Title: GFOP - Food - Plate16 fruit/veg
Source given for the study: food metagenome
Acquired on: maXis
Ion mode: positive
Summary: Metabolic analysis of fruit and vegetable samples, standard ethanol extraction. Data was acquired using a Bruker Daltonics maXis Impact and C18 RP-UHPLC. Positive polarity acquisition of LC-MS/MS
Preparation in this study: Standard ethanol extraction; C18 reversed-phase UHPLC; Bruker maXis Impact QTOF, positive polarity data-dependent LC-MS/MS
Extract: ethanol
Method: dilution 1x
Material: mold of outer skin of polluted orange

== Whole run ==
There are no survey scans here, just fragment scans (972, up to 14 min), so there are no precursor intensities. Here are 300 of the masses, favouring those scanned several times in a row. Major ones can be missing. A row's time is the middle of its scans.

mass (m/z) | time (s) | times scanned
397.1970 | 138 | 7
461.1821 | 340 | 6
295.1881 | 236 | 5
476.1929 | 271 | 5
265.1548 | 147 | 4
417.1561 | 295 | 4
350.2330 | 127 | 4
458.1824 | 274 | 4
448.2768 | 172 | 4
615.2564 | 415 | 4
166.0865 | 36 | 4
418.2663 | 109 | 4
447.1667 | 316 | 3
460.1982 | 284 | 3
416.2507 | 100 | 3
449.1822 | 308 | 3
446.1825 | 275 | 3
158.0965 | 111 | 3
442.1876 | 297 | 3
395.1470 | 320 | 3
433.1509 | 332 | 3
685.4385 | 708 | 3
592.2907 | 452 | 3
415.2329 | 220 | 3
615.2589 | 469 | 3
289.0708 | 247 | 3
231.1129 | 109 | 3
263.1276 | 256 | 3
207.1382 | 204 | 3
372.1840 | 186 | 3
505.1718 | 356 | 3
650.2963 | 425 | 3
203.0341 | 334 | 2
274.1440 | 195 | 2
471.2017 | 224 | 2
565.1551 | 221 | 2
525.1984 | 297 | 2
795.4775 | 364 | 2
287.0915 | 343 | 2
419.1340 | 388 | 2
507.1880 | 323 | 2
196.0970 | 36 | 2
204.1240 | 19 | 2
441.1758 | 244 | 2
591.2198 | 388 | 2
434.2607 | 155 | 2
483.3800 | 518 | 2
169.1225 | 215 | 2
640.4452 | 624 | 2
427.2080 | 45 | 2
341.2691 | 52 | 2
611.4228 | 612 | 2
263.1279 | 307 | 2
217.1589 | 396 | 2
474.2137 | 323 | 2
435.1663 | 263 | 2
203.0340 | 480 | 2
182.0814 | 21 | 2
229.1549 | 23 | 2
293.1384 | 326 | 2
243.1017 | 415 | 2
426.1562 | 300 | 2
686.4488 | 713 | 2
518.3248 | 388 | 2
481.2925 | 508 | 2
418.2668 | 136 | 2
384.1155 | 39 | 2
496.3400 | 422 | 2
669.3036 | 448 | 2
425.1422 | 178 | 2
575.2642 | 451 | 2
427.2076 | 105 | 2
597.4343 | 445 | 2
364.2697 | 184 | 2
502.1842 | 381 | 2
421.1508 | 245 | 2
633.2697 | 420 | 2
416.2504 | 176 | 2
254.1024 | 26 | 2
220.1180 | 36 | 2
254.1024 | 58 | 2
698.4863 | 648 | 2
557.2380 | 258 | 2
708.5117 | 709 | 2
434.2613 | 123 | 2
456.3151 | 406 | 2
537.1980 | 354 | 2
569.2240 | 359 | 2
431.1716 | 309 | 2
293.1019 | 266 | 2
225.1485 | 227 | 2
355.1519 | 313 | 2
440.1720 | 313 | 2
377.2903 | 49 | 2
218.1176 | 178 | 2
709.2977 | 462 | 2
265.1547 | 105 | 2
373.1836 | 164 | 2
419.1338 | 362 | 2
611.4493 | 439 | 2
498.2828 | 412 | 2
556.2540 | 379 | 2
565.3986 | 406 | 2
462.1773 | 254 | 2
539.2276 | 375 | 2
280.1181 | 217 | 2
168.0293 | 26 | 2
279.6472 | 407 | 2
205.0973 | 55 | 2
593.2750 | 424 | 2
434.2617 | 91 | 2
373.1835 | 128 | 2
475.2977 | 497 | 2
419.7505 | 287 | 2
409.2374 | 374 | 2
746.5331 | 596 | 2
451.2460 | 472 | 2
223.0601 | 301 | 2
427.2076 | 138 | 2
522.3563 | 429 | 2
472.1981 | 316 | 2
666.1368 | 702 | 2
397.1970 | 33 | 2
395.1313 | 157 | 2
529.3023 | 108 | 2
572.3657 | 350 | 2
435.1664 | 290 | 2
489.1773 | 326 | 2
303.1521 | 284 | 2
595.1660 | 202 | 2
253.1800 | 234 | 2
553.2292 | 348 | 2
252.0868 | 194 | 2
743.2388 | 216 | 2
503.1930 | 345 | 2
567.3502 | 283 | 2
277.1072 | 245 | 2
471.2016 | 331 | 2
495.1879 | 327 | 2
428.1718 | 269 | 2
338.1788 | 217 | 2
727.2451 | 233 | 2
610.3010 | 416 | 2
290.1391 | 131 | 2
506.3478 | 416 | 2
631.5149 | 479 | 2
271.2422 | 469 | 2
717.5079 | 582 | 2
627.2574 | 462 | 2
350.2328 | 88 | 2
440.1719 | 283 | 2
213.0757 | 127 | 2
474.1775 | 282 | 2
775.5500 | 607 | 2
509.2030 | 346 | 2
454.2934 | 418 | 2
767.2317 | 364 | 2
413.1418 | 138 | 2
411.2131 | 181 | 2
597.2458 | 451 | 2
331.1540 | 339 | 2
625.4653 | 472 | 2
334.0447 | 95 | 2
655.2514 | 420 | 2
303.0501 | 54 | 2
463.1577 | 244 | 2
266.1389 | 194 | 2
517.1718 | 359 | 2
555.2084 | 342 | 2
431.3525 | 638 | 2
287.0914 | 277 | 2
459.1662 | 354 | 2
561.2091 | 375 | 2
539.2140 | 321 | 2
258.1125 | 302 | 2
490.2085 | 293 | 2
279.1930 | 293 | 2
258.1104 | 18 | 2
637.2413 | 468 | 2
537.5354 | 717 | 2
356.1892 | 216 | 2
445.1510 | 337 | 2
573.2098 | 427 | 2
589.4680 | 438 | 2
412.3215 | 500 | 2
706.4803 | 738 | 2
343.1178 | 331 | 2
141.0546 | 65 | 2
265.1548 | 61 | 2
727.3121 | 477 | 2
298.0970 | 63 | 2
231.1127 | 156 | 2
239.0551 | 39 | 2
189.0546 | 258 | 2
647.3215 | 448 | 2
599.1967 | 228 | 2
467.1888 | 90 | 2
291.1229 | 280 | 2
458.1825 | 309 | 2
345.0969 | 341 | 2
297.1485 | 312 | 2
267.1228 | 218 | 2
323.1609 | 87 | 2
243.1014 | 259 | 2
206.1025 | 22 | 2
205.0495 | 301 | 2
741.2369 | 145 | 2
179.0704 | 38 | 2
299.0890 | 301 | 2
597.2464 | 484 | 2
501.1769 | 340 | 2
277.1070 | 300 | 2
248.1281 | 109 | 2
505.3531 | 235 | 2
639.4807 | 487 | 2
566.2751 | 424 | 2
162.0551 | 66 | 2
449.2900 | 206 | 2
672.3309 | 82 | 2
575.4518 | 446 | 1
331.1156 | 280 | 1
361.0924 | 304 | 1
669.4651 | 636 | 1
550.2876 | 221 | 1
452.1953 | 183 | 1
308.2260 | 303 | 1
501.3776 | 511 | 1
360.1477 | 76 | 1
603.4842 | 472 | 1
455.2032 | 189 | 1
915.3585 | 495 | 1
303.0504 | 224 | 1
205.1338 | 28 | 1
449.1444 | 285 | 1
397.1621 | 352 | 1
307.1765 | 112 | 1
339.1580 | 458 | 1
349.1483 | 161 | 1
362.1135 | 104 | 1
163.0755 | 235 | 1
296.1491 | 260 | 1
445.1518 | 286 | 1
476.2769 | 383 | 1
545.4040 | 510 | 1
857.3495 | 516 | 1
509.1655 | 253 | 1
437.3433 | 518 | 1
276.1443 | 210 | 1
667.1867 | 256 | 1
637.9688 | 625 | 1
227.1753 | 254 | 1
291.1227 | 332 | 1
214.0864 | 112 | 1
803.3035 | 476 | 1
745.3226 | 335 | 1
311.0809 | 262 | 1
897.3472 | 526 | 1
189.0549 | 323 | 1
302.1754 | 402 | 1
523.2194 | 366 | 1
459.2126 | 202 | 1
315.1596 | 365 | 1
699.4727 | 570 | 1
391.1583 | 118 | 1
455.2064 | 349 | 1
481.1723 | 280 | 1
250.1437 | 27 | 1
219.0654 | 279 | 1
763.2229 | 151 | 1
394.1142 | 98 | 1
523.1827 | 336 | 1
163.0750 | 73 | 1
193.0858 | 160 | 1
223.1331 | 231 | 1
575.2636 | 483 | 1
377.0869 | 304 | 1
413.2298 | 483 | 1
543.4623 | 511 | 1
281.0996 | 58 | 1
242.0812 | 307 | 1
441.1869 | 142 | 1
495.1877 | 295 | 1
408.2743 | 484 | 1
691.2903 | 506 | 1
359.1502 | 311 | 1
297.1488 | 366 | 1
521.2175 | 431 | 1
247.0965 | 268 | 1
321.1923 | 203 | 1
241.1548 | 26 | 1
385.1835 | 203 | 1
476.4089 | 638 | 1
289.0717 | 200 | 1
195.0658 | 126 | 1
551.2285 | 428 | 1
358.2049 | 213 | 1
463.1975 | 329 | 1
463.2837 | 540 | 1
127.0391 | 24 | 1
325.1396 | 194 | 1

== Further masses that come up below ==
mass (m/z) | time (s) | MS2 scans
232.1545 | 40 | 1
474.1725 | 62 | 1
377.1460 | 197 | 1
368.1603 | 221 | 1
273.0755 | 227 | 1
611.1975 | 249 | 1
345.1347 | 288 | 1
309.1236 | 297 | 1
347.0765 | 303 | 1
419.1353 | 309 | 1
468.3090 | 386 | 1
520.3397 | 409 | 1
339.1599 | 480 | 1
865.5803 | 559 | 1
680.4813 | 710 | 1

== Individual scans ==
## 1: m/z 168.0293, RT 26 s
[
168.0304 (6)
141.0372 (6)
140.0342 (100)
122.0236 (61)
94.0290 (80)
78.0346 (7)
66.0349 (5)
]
Putatively 2,6-Pyridinedicarboxylic acid (C7H5NO4, [M+H]+): O=C(O)c1cccc(C(=O)O)n1

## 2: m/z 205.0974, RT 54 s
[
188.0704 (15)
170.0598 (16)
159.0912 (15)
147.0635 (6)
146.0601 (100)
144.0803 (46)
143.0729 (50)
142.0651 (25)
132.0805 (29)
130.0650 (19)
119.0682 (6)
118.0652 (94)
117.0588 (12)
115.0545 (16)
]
C11H12N2O2, seen as [M+H]+. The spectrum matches Tryptophan, NC(Cc1c[nH]c2ccccc12)C(=O)O (MSI level 2). Regioisomers cannot be ruled out by MS2.

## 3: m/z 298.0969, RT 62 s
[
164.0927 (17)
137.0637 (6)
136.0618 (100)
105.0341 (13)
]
[M+H]+ of C11H15N5O3S: 5'-methylthioadenosine, CSCC1OC(n2cnc3c(N)ncnc32)C(O)C1O.
Possible structures for C11H15N5O3S [M+H]+ (probability):
0.91 5'-methylthioadenosine, CSCC1OC(n2cnc3c(N)ncnc32)C(O)C1O
0.09 something else

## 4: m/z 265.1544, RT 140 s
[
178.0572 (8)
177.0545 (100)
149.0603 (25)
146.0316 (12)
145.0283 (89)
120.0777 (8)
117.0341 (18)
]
[M+H]+ of Feruloylputrescine (C14H20N2O3); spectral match. COc1cc(C=CC(=O)NCCCCN)ccc1O

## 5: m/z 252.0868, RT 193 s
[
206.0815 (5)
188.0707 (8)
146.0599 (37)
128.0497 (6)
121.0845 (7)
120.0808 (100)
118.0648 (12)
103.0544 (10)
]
[M+H]+ of C12H13NO5; best candidate, uncertain: n-carboxyacetyl-d-phenylalanine, O=C(O)CC(=O)NC(Cc1ccccc1)C(=O)O.
Possible structures for C12H13NO5 [M+H]+ (probability):
0.52 n-carboxyacetyl-d-phenylalanine, O=C(O)CC(=O)NC(Cc1ccccc1)C(=O)O
0.48 something else

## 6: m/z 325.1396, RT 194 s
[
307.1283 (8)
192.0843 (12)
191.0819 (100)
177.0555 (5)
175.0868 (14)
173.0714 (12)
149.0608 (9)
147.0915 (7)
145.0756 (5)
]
[M+H]+ of C15H20N2O6, probably Quinoxalinedione + 2Methyl +, Cc1cc2[nH]c(=O)c(=O)n(CC(O)C(O)C(O)CO)c2cc1C.
Possible structures for C15H20N2O6 [M+H]+ (probability):
0.76 Quinoxalinedione + 2Methyl +, Cc1cc2[nH]c(=O)c(=O)n(CC(O)C(O)C(O)CO)c2cc1C
0.05 Cc1cc2[nH]c(=O)c(=O)[nH]c2c(CC(O)C(O)C(O)CO)c1C
0.19 something else

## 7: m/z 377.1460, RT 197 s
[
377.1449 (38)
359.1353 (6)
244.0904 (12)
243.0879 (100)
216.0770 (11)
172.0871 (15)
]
Putatively Riboflavin (C17H20N4O6, [M+H]+): Cc1cc2nc3c(=O)[nH]c(=O)nc-3n(CC(O)C(O)C(O)CO)c2cc1C

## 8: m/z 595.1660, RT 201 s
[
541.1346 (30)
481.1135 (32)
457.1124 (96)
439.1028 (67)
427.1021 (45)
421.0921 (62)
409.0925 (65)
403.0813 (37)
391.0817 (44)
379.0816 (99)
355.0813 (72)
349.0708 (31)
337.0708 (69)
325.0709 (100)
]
[M+H]+ of Vicenin 2 (C27H30O15); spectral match. O=c1cc(-c2ccc(O)cc2)oc2c(C3OC(CO)C(O)C(O)C3O)c(O)c(C3OC(CO)C(O)C(O)C3O)c(O)c12 Ambiguous: 5,7-dihydroxy-3-(4-hydroxyphenyl)-6,8-bis[3,4,5-trihydroxy-6-(hydroxymethyl)oxan-2-yl]chromen-4-one (O=c1c(-c2ccc(O)cc2)coc2c(C3OC(CO)C(O)C(O)C3O)c(O)c(C3OC(CO)C(O)C(O)C3O)c(O)c12) fits too.

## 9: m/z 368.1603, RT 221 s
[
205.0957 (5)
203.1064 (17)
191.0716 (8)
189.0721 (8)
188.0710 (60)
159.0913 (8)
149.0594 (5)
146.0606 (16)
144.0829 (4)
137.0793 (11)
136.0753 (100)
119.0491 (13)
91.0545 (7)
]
Likely YW dipeptide, NC(Cc1ccc(O)cc1)C(=O)NC(Cc1c[nH]c2ccccc12)C(=O)O or a close isomer (C20H21N3O4, [M+H]+).

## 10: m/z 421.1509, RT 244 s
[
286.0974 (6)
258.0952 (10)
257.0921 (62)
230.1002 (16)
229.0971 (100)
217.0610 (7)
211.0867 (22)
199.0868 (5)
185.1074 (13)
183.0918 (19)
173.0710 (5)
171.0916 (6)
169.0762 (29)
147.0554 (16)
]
[M+H]+ of C22H20N4O5; best candidate, uncertain: Fumigatoside F, CC1NC2N(C1=O)c1ccccc1C2(O)CC(C(=O)O)n1cnc2ccccc2c1=O.
Possible structures for C22H20N4O5 [M+H]+ (probability):
0.65 Fumigatoside F, CC1NC2N(C1=O)c1ccccc1C2(O)CC(C(=O)O)n1cnc2ccccc2c1=O
0.35 something else

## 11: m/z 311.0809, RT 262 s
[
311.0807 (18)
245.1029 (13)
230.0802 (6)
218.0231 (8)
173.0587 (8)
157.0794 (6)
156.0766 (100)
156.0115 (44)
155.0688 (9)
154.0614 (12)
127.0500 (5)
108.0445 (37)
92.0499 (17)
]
[M+H]+ of C12H14N4O4S, probably Sulfadimethoxine, COc1cc(NS(=O)(=O)c2ccc(N)cc2)nc(OC)n1. Likely class: Benzene and substituted derivatives.
Possible structures for C12H14N4O4S [M+H]+ (probability):
0.79 Sulfadimethoxine, COc1cc(NS(=O)(=O)c2ccc(N)cc2)nc(OC)n1
0.09 sulphamoprine, COc1cc(OC)nc(NS(=O)(=O)c2ccc(N)cc2)n1
0.05 Sulfadoxine, COc1ncnc(NS(=O)(=O)c2ccc(N)cc2)c1OC
0.07 something else

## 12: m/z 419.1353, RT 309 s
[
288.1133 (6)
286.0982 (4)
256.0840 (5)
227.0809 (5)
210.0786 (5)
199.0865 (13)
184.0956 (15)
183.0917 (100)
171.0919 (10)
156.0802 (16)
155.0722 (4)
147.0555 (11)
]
[M+H]+ of C22H18N4O5; best candidate, uncertain: Tryptoquivaline H, CC1C(=O)N2c3ccccc3C3(CC(n4cnc5ccccc5c4=O)C(=O)O3)C2N1O. Likely class: Carboxylic acids and derivatives.
Possible structures for C22H18N4O5 [M+H]+ (probability):
0.67 Tryptoquivaline H, CC1C(=O)N2c3ccccc3C3(CC(n4cnc5ccccc5c4=O)C(=O)O3)C2N1O
0.33 something else

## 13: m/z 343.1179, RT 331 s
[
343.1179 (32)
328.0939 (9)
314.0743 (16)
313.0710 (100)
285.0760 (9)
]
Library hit: 6-Demethoxytangeretin; C19H18O6; [M+H]+; o1c(-c2ccc(OC)cc2)cc(=O)c2c(OC)cc(OC)c(OC)c12. Stereochemistry is not determined.

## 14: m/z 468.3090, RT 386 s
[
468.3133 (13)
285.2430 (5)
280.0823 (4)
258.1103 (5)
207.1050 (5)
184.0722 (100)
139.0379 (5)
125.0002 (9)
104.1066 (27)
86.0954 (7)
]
Lipid: LPC 14:0 (C22H46NO7P, [M+H]+). Branching and the place of the chain on the backbone are not determined.

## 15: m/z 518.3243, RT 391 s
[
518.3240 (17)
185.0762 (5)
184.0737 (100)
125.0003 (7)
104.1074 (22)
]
Fragments are those of a lysophosphatidylcholine. Mass fits LPC 18:3, C26H48NO7P, as [M+H]+.

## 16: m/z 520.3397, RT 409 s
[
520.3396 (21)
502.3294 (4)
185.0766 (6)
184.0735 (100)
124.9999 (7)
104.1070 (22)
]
Level 3: LPC 18:2 | C26H50NO7P | [M+H]+. Double-bond position and branching are not determined.

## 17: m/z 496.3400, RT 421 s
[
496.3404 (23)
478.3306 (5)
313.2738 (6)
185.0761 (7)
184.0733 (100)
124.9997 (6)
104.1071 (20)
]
LPC 16:0, C24H50NO7P, [M+H]+; lysophosphatidylcholine by its class-specific fragments. The spectrum gives chain length, not branching or attachment site.

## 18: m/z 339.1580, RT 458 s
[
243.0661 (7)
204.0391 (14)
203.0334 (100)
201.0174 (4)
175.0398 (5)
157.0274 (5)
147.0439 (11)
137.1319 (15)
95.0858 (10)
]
Likely 8-geranyloxypsoralen, CC(C)=CCCC(C)=CCOc1c2occc2cc2ccc(=O)oc12 or a close isomer (C21H22O4, [M+H]+).
Possible structures for C21H22O4 [M+H]+ (probability):
0.26 8-geranyloxypsoralen, CC(C)=CCCC(C)=CCOc1c2occc2cc2ccc(=O)oc12
0.08 CC1=C(COc2c3occc3cc3ccc(=O)oc23)CC(C)(C)CC1
0.66 something else

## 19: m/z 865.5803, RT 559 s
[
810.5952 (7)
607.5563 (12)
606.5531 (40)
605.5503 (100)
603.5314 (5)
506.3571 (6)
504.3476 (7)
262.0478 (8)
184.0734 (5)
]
Probably PI 36:1, C45H85O13P, as [M+H]+. This ion alone may not settle the call.

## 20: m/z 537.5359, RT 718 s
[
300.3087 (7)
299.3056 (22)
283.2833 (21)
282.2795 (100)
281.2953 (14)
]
[M+H]+ of C34H68N2O2; a weak lead is N-[2-(hexadecanoylamino)ethyl]hexadecanamide, CCCCCCCCCCCCCCCC(=O)NCCNC(=O)CCCCCCCCCCCCCCC or something close to it.

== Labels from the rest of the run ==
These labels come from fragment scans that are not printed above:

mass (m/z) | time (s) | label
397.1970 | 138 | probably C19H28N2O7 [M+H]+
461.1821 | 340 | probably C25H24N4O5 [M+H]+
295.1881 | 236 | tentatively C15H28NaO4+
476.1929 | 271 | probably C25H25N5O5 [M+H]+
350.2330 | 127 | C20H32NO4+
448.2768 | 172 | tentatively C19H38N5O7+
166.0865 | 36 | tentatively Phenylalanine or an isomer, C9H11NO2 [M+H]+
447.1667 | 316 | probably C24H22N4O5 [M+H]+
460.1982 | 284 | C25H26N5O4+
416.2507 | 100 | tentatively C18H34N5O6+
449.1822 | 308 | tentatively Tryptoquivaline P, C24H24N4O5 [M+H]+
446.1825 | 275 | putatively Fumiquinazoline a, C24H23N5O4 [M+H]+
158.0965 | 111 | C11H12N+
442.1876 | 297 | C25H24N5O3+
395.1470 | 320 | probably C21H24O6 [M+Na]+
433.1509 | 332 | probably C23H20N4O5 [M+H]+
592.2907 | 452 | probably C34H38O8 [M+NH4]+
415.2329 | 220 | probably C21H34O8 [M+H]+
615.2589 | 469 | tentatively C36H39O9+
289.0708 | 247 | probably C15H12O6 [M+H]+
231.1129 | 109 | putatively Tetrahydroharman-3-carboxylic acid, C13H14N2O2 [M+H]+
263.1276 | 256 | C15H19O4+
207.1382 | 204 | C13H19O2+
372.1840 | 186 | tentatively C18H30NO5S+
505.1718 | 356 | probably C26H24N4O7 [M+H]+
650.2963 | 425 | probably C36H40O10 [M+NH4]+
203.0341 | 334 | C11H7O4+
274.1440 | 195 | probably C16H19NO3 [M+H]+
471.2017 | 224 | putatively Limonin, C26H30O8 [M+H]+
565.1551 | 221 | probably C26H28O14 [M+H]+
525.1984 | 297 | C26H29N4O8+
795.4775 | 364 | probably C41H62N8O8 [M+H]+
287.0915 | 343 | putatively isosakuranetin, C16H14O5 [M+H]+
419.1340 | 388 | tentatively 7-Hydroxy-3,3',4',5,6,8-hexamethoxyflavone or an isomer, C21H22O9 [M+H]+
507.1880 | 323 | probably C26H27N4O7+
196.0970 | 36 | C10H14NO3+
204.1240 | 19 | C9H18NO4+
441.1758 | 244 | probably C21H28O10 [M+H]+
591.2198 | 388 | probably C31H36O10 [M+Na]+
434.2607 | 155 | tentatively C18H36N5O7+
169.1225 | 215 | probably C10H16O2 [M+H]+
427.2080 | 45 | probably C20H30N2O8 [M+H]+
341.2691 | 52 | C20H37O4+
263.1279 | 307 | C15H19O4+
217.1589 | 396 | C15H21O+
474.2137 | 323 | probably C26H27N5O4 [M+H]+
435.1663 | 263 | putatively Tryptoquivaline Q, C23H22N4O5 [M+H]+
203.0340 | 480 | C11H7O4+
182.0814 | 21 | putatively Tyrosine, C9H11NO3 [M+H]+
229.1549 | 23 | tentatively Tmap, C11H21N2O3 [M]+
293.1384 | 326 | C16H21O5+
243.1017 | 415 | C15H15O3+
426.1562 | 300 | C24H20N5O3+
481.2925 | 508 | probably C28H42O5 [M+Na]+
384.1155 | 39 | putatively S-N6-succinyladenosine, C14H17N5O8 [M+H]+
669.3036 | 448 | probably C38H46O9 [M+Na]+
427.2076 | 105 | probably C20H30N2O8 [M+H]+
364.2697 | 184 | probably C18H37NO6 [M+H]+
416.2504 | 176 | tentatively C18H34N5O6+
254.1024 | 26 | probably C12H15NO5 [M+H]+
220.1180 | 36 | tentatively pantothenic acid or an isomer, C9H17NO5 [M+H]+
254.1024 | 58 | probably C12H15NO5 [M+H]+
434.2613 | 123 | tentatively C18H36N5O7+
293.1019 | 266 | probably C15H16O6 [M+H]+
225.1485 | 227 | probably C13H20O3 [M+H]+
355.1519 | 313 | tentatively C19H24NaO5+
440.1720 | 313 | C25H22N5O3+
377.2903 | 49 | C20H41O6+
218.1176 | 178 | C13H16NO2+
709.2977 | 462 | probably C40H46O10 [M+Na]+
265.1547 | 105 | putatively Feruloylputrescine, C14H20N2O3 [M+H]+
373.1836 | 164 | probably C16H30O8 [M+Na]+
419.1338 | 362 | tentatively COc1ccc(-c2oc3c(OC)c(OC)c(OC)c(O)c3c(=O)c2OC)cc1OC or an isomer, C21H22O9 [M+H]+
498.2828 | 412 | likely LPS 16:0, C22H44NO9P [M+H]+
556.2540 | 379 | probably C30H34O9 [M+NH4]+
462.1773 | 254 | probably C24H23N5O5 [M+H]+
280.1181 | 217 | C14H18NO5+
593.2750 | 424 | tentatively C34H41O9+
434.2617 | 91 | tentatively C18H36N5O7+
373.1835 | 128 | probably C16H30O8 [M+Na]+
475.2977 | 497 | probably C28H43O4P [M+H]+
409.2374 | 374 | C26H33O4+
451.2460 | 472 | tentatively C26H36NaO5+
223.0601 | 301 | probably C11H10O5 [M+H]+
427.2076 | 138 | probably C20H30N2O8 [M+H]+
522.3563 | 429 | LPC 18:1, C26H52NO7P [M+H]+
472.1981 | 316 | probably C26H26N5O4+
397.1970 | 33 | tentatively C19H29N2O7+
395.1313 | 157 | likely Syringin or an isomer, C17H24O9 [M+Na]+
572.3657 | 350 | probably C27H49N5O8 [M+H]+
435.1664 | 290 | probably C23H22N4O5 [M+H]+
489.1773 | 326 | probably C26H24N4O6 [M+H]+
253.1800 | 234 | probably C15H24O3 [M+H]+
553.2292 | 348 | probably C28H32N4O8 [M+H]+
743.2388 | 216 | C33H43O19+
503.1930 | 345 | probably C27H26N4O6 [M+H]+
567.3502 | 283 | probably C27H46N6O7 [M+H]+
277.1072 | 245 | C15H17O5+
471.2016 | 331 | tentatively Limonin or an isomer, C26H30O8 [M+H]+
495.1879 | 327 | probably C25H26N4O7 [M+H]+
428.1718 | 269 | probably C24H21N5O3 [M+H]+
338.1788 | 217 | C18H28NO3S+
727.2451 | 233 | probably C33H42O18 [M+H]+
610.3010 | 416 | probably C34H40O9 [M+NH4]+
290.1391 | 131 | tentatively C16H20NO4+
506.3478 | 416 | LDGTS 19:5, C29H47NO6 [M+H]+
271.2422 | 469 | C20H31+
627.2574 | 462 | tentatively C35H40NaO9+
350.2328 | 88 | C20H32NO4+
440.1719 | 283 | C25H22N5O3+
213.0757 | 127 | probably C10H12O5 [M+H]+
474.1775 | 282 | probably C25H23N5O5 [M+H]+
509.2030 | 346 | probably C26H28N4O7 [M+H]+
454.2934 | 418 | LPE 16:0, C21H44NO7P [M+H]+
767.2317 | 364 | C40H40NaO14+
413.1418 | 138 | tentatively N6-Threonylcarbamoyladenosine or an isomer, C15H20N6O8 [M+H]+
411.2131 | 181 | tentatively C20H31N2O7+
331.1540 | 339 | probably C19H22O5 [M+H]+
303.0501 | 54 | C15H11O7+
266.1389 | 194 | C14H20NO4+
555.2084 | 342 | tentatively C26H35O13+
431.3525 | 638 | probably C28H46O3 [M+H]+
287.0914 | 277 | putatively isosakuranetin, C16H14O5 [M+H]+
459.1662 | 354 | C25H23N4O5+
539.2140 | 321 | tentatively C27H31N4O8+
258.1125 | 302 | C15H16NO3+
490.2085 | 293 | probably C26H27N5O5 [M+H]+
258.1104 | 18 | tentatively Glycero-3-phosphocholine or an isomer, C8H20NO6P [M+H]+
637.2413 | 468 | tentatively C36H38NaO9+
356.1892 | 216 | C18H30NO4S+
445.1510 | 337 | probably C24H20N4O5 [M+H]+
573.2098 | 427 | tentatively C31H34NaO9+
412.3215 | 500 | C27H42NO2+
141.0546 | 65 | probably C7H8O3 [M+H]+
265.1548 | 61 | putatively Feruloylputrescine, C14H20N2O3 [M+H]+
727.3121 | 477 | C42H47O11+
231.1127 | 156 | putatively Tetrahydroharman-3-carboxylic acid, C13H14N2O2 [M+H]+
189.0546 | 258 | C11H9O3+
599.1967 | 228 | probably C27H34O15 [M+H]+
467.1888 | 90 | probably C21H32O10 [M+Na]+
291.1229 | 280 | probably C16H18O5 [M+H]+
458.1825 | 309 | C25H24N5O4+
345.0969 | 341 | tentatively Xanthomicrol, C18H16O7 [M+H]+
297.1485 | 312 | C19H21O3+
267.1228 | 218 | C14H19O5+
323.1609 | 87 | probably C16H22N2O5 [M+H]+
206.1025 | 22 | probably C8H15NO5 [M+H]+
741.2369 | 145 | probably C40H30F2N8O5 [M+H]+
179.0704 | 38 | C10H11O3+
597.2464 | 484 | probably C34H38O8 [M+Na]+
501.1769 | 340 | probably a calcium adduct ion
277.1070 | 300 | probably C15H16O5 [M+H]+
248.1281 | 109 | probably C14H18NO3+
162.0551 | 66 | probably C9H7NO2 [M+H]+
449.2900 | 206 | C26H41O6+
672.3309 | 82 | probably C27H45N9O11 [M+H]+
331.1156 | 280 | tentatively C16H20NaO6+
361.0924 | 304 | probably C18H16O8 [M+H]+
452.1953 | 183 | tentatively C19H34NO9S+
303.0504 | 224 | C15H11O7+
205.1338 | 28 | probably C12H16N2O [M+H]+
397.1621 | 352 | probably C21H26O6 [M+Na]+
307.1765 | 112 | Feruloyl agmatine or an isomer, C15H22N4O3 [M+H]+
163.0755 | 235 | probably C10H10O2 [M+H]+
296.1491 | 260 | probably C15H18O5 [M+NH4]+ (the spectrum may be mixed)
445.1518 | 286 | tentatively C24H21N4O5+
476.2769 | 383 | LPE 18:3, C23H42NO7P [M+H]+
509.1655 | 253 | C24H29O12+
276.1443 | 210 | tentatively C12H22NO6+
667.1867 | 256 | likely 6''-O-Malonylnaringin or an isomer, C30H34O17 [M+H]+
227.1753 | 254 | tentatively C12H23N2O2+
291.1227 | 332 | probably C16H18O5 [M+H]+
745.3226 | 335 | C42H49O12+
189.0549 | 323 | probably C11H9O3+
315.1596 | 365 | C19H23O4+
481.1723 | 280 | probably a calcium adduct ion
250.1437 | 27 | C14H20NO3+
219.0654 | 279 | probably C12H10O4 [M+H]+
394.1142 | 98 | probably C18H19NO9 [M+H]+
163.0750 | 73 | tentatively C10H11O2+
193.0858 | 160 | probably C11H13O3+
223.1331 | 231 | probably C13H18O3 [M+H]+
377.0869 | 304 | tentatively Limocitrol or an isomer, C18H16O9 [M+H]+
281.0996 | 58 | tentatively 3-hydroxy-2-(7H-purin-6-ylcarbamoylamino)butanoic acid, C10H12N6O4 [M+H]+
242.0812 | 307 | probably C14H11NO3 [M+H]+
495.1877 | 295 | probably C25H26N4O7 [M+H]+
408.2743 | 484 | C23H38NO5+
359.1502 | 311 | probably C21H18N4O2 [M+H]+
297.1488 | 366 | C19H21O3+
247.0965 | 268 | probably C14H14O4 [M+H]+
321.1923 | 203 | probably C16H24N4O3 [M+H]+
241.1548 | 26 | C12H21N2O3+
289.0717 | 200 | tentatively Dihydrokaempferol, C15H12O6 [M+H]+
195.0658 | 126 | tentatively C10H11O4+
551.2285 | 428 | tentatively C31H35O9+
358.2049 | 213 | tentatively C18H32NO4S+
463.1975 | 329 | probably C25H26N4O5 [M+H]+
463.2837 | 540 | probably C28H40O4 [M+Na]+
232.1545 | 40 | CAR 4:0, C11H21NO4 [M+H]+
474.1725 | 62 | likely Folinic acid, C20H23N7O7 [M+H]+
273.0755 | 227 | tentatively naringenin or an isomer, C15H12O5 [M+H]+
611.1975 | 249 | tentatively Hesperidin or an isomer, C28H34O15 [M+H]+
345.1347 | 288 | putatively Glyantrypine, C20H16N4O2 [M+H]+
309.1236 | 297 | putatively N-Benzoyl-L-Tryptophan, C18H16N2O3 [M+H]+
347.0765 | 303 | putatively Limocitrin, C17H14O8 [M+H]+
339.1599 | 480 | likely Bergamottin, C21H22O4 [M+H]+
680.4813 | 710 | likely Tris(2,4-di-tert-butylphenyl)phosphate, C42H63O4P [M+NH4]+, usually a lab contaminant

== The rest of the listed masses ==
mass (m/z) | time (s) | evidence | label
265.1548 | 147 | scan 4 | putatively Feruloylputrescine, C14H20N2O3 [M+H]+
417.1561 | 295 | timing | probably [M+H-H2O]+ of the molecule that gives 435.1664 (C23H22N4O5)
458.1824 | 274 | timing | probably [M+H-H2O]+ of the molecule that gives 476.1929 (C25H25N5O5)
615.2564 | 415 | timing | probably [M+Na]+ of the molecule that gives 610.3010 (C34H40O9)
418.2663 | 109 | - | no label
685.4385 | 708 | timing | probably [M+Na]+ of the molecule that gives 680.4813 (likely Tris(2,4-di-tert-butylphenyl)phosphate), usually a lab contaminant
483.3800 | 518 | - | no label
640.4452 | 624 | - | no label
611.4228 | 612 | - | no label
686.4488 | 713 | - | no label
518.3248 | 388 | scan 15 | LPC 18:3, C26H48NO7P [M+H]+
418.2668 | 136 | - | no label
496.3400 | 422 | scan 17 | LPC 16:0, C24H50NO7P [M+H]+
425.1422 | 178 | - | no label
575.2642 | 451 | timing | probably [M+H]+ of the molecule that gives 592.2907 (C34H38O8)
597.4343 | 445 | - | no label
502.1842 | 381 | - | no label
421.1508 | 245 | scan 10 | tentatively Fumigatoside F, C22H20N4O5 [M+H]+
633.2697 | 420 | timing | probably [M+H]+ of the molecule that gives 650.2963 (C36H40O10)
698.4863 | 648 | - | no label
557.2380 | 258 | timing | probably [2M+H]+ of the molecule that gives 296.1491 (C15H18O5)
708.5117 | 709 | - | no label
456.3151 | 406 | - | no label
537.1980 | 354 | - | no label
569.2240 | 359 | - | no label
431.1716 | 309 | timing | probably [M+H-H2O]+ of the molecule that gives 449.1822 (tentatively Tryptoquivaline P)
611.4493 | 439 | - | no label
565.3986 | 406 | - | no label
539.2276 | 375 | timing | probably [M+H]+ of the molecule that gives 556.2540 (C30H34O9)
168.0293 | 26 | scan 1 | putatively 2,6-Pyridinedicarboxylic acid, C7H5NO4 [M+H]+
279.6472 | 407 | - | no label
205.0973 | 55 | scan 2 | putatively Tryptophan, C11H12N2O2 [M+H]+
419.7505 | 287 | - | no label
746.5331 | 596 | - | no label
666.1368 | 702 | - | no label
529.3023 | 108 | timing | probably [2M+H]+ of the molecule that gives 265.1547 (putatively Feruloylputrescine)
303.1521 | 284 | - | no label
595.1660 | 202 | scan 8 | putatively Vicenin 2 or an isomer, C27H30O15 [M+H]+
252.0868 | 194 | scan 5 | tentatively n-carboxyacetyl-d-phenylalanine, C12H13NO5 [M+H]+
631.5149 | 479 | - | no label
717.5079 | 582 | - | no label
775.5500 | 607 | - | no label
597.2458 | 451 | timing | probably [M+Na]+ of the molecule that gives 592.2907 (C34H38O8)
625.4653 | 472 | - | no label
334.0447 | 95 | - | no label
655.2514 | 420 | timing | probably [M+Na]+ of the molecule that gives 650.2963 (C36H40O10)
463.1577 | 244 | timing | probably [M+Na]+ of the molecule that gives 441.1758 (C21H28O10)
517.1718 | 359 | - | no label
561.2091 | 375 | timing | probably [M+Na]+ of the molecule that gives 556.2540 (C30H34O9)
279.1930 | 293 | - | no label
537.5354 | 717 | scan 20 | tentatively N-[2-(hexadecanoylamino)ethyl]hexadecanamide or an isomer, C34H68N2O2 [M+H]+, usually a lab contaminant
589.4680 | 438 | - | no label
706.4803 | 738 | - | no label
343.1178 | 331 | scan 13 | putatively 6-Demethoxytangeretin, C19H18O6 [M+H]+
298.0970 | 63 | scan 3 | 5'-methylthioadenosine, C11H15N5O3S [M+H]+
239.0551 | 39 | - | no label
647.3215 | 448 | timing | probably [M+H]+ of the molecule that gives 669.3036 (C38H46O9)
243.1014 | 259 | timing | probably [M+H-2H2O]+ of the molecule that gives 296.1491 (C15H18O5)
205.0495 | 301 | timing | probably [M+H-H2O]+ of the molecule that gives 223.0601 (C11H10O5)
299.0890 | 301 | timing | probably [M+Na]+ of the molecule that gives 277.1070 (C15H16O5)
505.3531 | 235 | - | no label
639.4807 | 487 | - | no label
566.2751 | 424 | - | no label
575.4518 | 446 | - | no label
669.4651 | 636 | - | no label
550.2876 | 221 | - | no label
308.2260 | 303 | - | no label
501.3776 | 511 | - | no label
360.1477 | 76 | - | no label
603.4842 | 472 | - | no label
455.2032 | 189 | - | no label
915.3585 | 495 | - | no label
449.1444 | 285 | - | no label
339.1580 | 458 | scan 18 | likely 8-geranyloxypsoralen or an isomer, C21H22O4 [M+H]+
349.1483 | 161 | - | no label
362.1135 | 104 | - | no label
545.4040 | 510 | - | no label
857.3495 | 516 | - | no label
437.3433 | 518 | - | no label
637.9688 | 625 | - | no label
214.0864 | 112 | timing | probably [M+H-NH3]+ of the molecule that gives 231.1129 (putatively Tetrahydroharman-3-carboxylic acid)
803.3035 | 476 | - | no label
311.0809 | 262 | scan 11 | likely Sulfadimethoxine, C12H14N4O4S [M+H]+, often an added standard
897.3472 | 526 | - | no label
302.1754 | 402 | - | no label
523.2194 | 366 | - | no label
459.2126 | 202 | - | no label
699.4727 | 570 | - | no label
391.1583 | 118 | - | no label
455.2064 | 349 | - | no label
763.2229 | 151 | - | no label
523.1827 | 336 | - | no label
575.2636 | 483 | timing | probably [M+H]+ of the molecule that gives 597.2464 (C34H38O8)
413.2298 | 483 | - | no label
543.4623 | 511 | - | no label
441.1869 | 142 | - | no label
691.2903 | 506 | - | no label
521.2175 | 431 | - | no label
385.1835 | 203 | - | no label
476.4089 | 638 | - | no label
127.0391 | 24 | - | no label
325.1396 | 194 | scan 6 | likely Quinoxalinedione + 2Methyl +, C15H20N2O6 [M+H]+
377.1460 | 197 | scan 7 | putatively Riboflavin, C17H20N4O6 [M+H]+
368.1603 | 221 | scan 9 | likely YW dipeptide or an isomer, C20H21N3O4 [M+H]+
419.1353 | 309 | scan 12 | tentatively Tryptoquivaline H, C22H18N4O5 [M+H]+
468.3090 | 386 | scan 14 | LPC 14:0, C22H46NO7P [M+H]+
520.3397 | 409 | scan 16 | LPC 18:2, C26H50NO7P [M+H]+
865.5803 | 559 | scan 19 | likely PI 36:1, C45H85O13P [M+H]+

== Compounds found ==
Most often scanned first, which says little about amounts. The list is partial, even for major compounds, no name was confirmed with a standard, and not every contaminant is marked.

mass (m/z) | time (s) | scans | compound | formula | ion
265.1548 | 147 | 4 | putatively Feruloylputrescine | C14H20N2O3 | [M+H]+
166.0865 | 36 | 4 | tentatively Phenylalanine or an isomer | C9H11NO2 | [M+H]+
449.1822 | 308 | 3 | tentatively Tryptoquivaline P | C24H24N4O5 | [M+H]+
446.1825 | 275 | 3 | putatively Fumiquinazoline a | C24H23N5O4 | [M+H]+
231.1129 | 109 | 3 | putatively Tetrahydroharman-3-carboxylic acid | C13H14N2O2 | [M+H]+
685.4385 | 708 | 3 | likely Tris(2,4-di-tert-butylphenyl)phosphate, usually a lab contaminant | C42H63O4P | probably [M+Na]+
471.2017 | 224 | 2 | putatively Limonin | C26H30O8 | [M+H]+
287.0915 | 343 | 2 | putatively isosakuranetin | C16H14O5 | [M+H]+
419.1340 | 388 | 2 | tentatively 7-Hydroxy-3,3',4',5,6,8-hexamethoxyflavone or an isomer | C21H22O9 | [M+H]+
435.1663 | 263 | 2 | putatively Tryptoquivaline Q | C23H22N4O5 | [M+H]+
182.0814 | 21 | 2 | putatively Tyrosine | C9H11NO3 | [M+H]+
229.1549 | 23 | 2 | tentatively Tmap | C11H21N2O3 | [M]+
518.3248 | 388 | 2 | LPC 18:3 | C26H48NO7P | [M+H]+
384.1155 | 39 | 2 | putatively S-N6-succinyladenosine | C14H17N5O8 | [M+H]+
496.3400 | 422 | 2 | LPC 16:0 | C24H50NO7P | [M+H]+
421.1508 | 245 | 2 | tentatively Fumigatoside F | C22H20N4O5 | [M+H]+
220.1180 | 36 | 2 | tentatively pantothenic acid or an isomer | C9H17NO5 | [M+H]+
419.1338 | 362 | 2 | tentatively COc1ccc(-c2oc3c(OC)c(OC)c(OC)c(O)c3c(=O)c2OC)cc1OC or an isomer | C21H22O9 | [M+H]+
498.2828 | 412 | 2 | likely LPS 16:0 | C22H44NO9P | [M+H]+
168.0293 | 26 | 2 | putatively 2,6-Pyridinedicarboxylic acid | C7H5NO4 | [M+H]+
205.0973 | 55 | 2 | putatively Tryptophan | C11H12N2O2 | [M+H]+
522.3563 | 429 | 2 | LPC 18:1 | C26H52NO7P | [M+H]+
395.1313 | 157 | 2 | likely Syringin or an isomer | C17H24O9 | [M+Na]+
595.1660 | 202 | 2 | putatively Vicenin 2 or an isomer | C27H30O15 | [M+H]+
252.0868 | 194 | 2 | tentatively n-carboxyacetyl-d-phenylalanine | C12H13NO5 | [M+H]+
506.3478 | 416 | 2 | LDGTS 19:5 | C29H47NO6 | [M+H]+
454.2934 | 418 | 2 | LPE 16:0 | C21H44NO7P | [M+H]+
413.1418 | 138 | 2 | tentatively N6-Threonylcarbamoyladenosine or an isomer | C15H20N6O8 | [M+H]+
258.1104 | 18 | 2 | tentatively Glycero-3-phosphocholine or an isomer | C8H20NO6P | [M+H]+
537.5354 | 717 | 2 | tentatively N-[2-(hexadecanoylamino)ethyl]hexadecanamide or an isomer, usually a lab contaminant | C34H68N2O2 | [M+H]+
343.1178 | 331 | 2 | putatively 6-Demethoxytangeretin | C19H18O6 | [M+H]+
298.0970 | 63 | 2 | 5'-methylthioadenosine | C11H15N5O3S | [M+H]+
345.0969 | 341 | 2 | tentatively Xanthomicrol | C18H16O7 | [M+H]+
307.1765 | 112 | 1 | Feruloyl agmatine or an isomer | C15H22N4O3 | [M+H]+
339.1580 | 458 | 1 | likely 8-geranyloxypsoralen or an isomer | C21H22O4 | [M+H]+
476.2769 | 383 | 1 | LPE 18:3 | C23H42NO7P | [M+H]+
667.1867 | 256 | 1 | likely 6''-O-Malonylnaringin or an isomer | C30H34O17 | [M+H]+
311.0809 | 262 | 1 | likely Sulfadimethoxine, often an added standard | C12H14N4O4S | [M+H]+
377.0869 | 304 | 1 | tentatively Limocitrol or an isomer | C18H16O9 | [M+H]+
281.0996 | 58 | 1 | tentatively 3-hydroxy-2-(7H-purin-6-ylcarbamoylamino)butanoic acid | C10H12N6O4 | [M+H]+
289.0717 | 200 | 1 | tentatively Dihydrokaempferol | C15H12O6 | [M+H]+
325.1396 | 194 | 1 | likely Quinoxalinedione + 2Methyl + | C15H20N2O6 | [M+H]+
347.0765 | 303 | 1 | putatively Limocitrin | C17H14O8 | [M+H]+
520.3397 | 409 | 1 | LPC 18:2 | C26H50NO7P | [M+H]+
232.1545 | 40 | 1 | CAR 4:0 | C11H21NO4 | [M+H]+
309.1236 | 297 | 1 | putatively N-Benzoyl-L-Tryptophan | C18H16N2O3 | [M+H]+
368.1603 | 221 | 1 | likely YW dipeptide or an isomer | C20H21N3O4 | [M+H]+
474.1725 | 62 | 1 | likely Folinic acid | C20H23N7O7 | [M+H]+
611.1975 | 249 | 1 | tentatively Hesperidin or an isomer | C28H34O15 | [M+H]+
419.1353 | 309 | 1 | tentatively Tryptoquivaline H | C22H18N4O5 | [M+H]+
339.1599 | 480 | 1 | likely Bergamottin | C21H22O4 | [M+H]+
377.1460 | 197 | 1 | putatively Riboflavin | C17H20N4O6 | [M+H]+
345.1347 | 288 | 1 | putatively Glyantrypine | C20H16N4O2 | [M+H]+
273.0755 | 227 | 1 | tentatively naringenin or an isomer | C15H12O5 | [M+H]+
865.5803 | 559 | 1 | likely PI 36:1 | C45H85O13P | [M+H]+
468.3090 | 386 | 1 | LPC 14:0 | C22H46NO7P | [M+H]+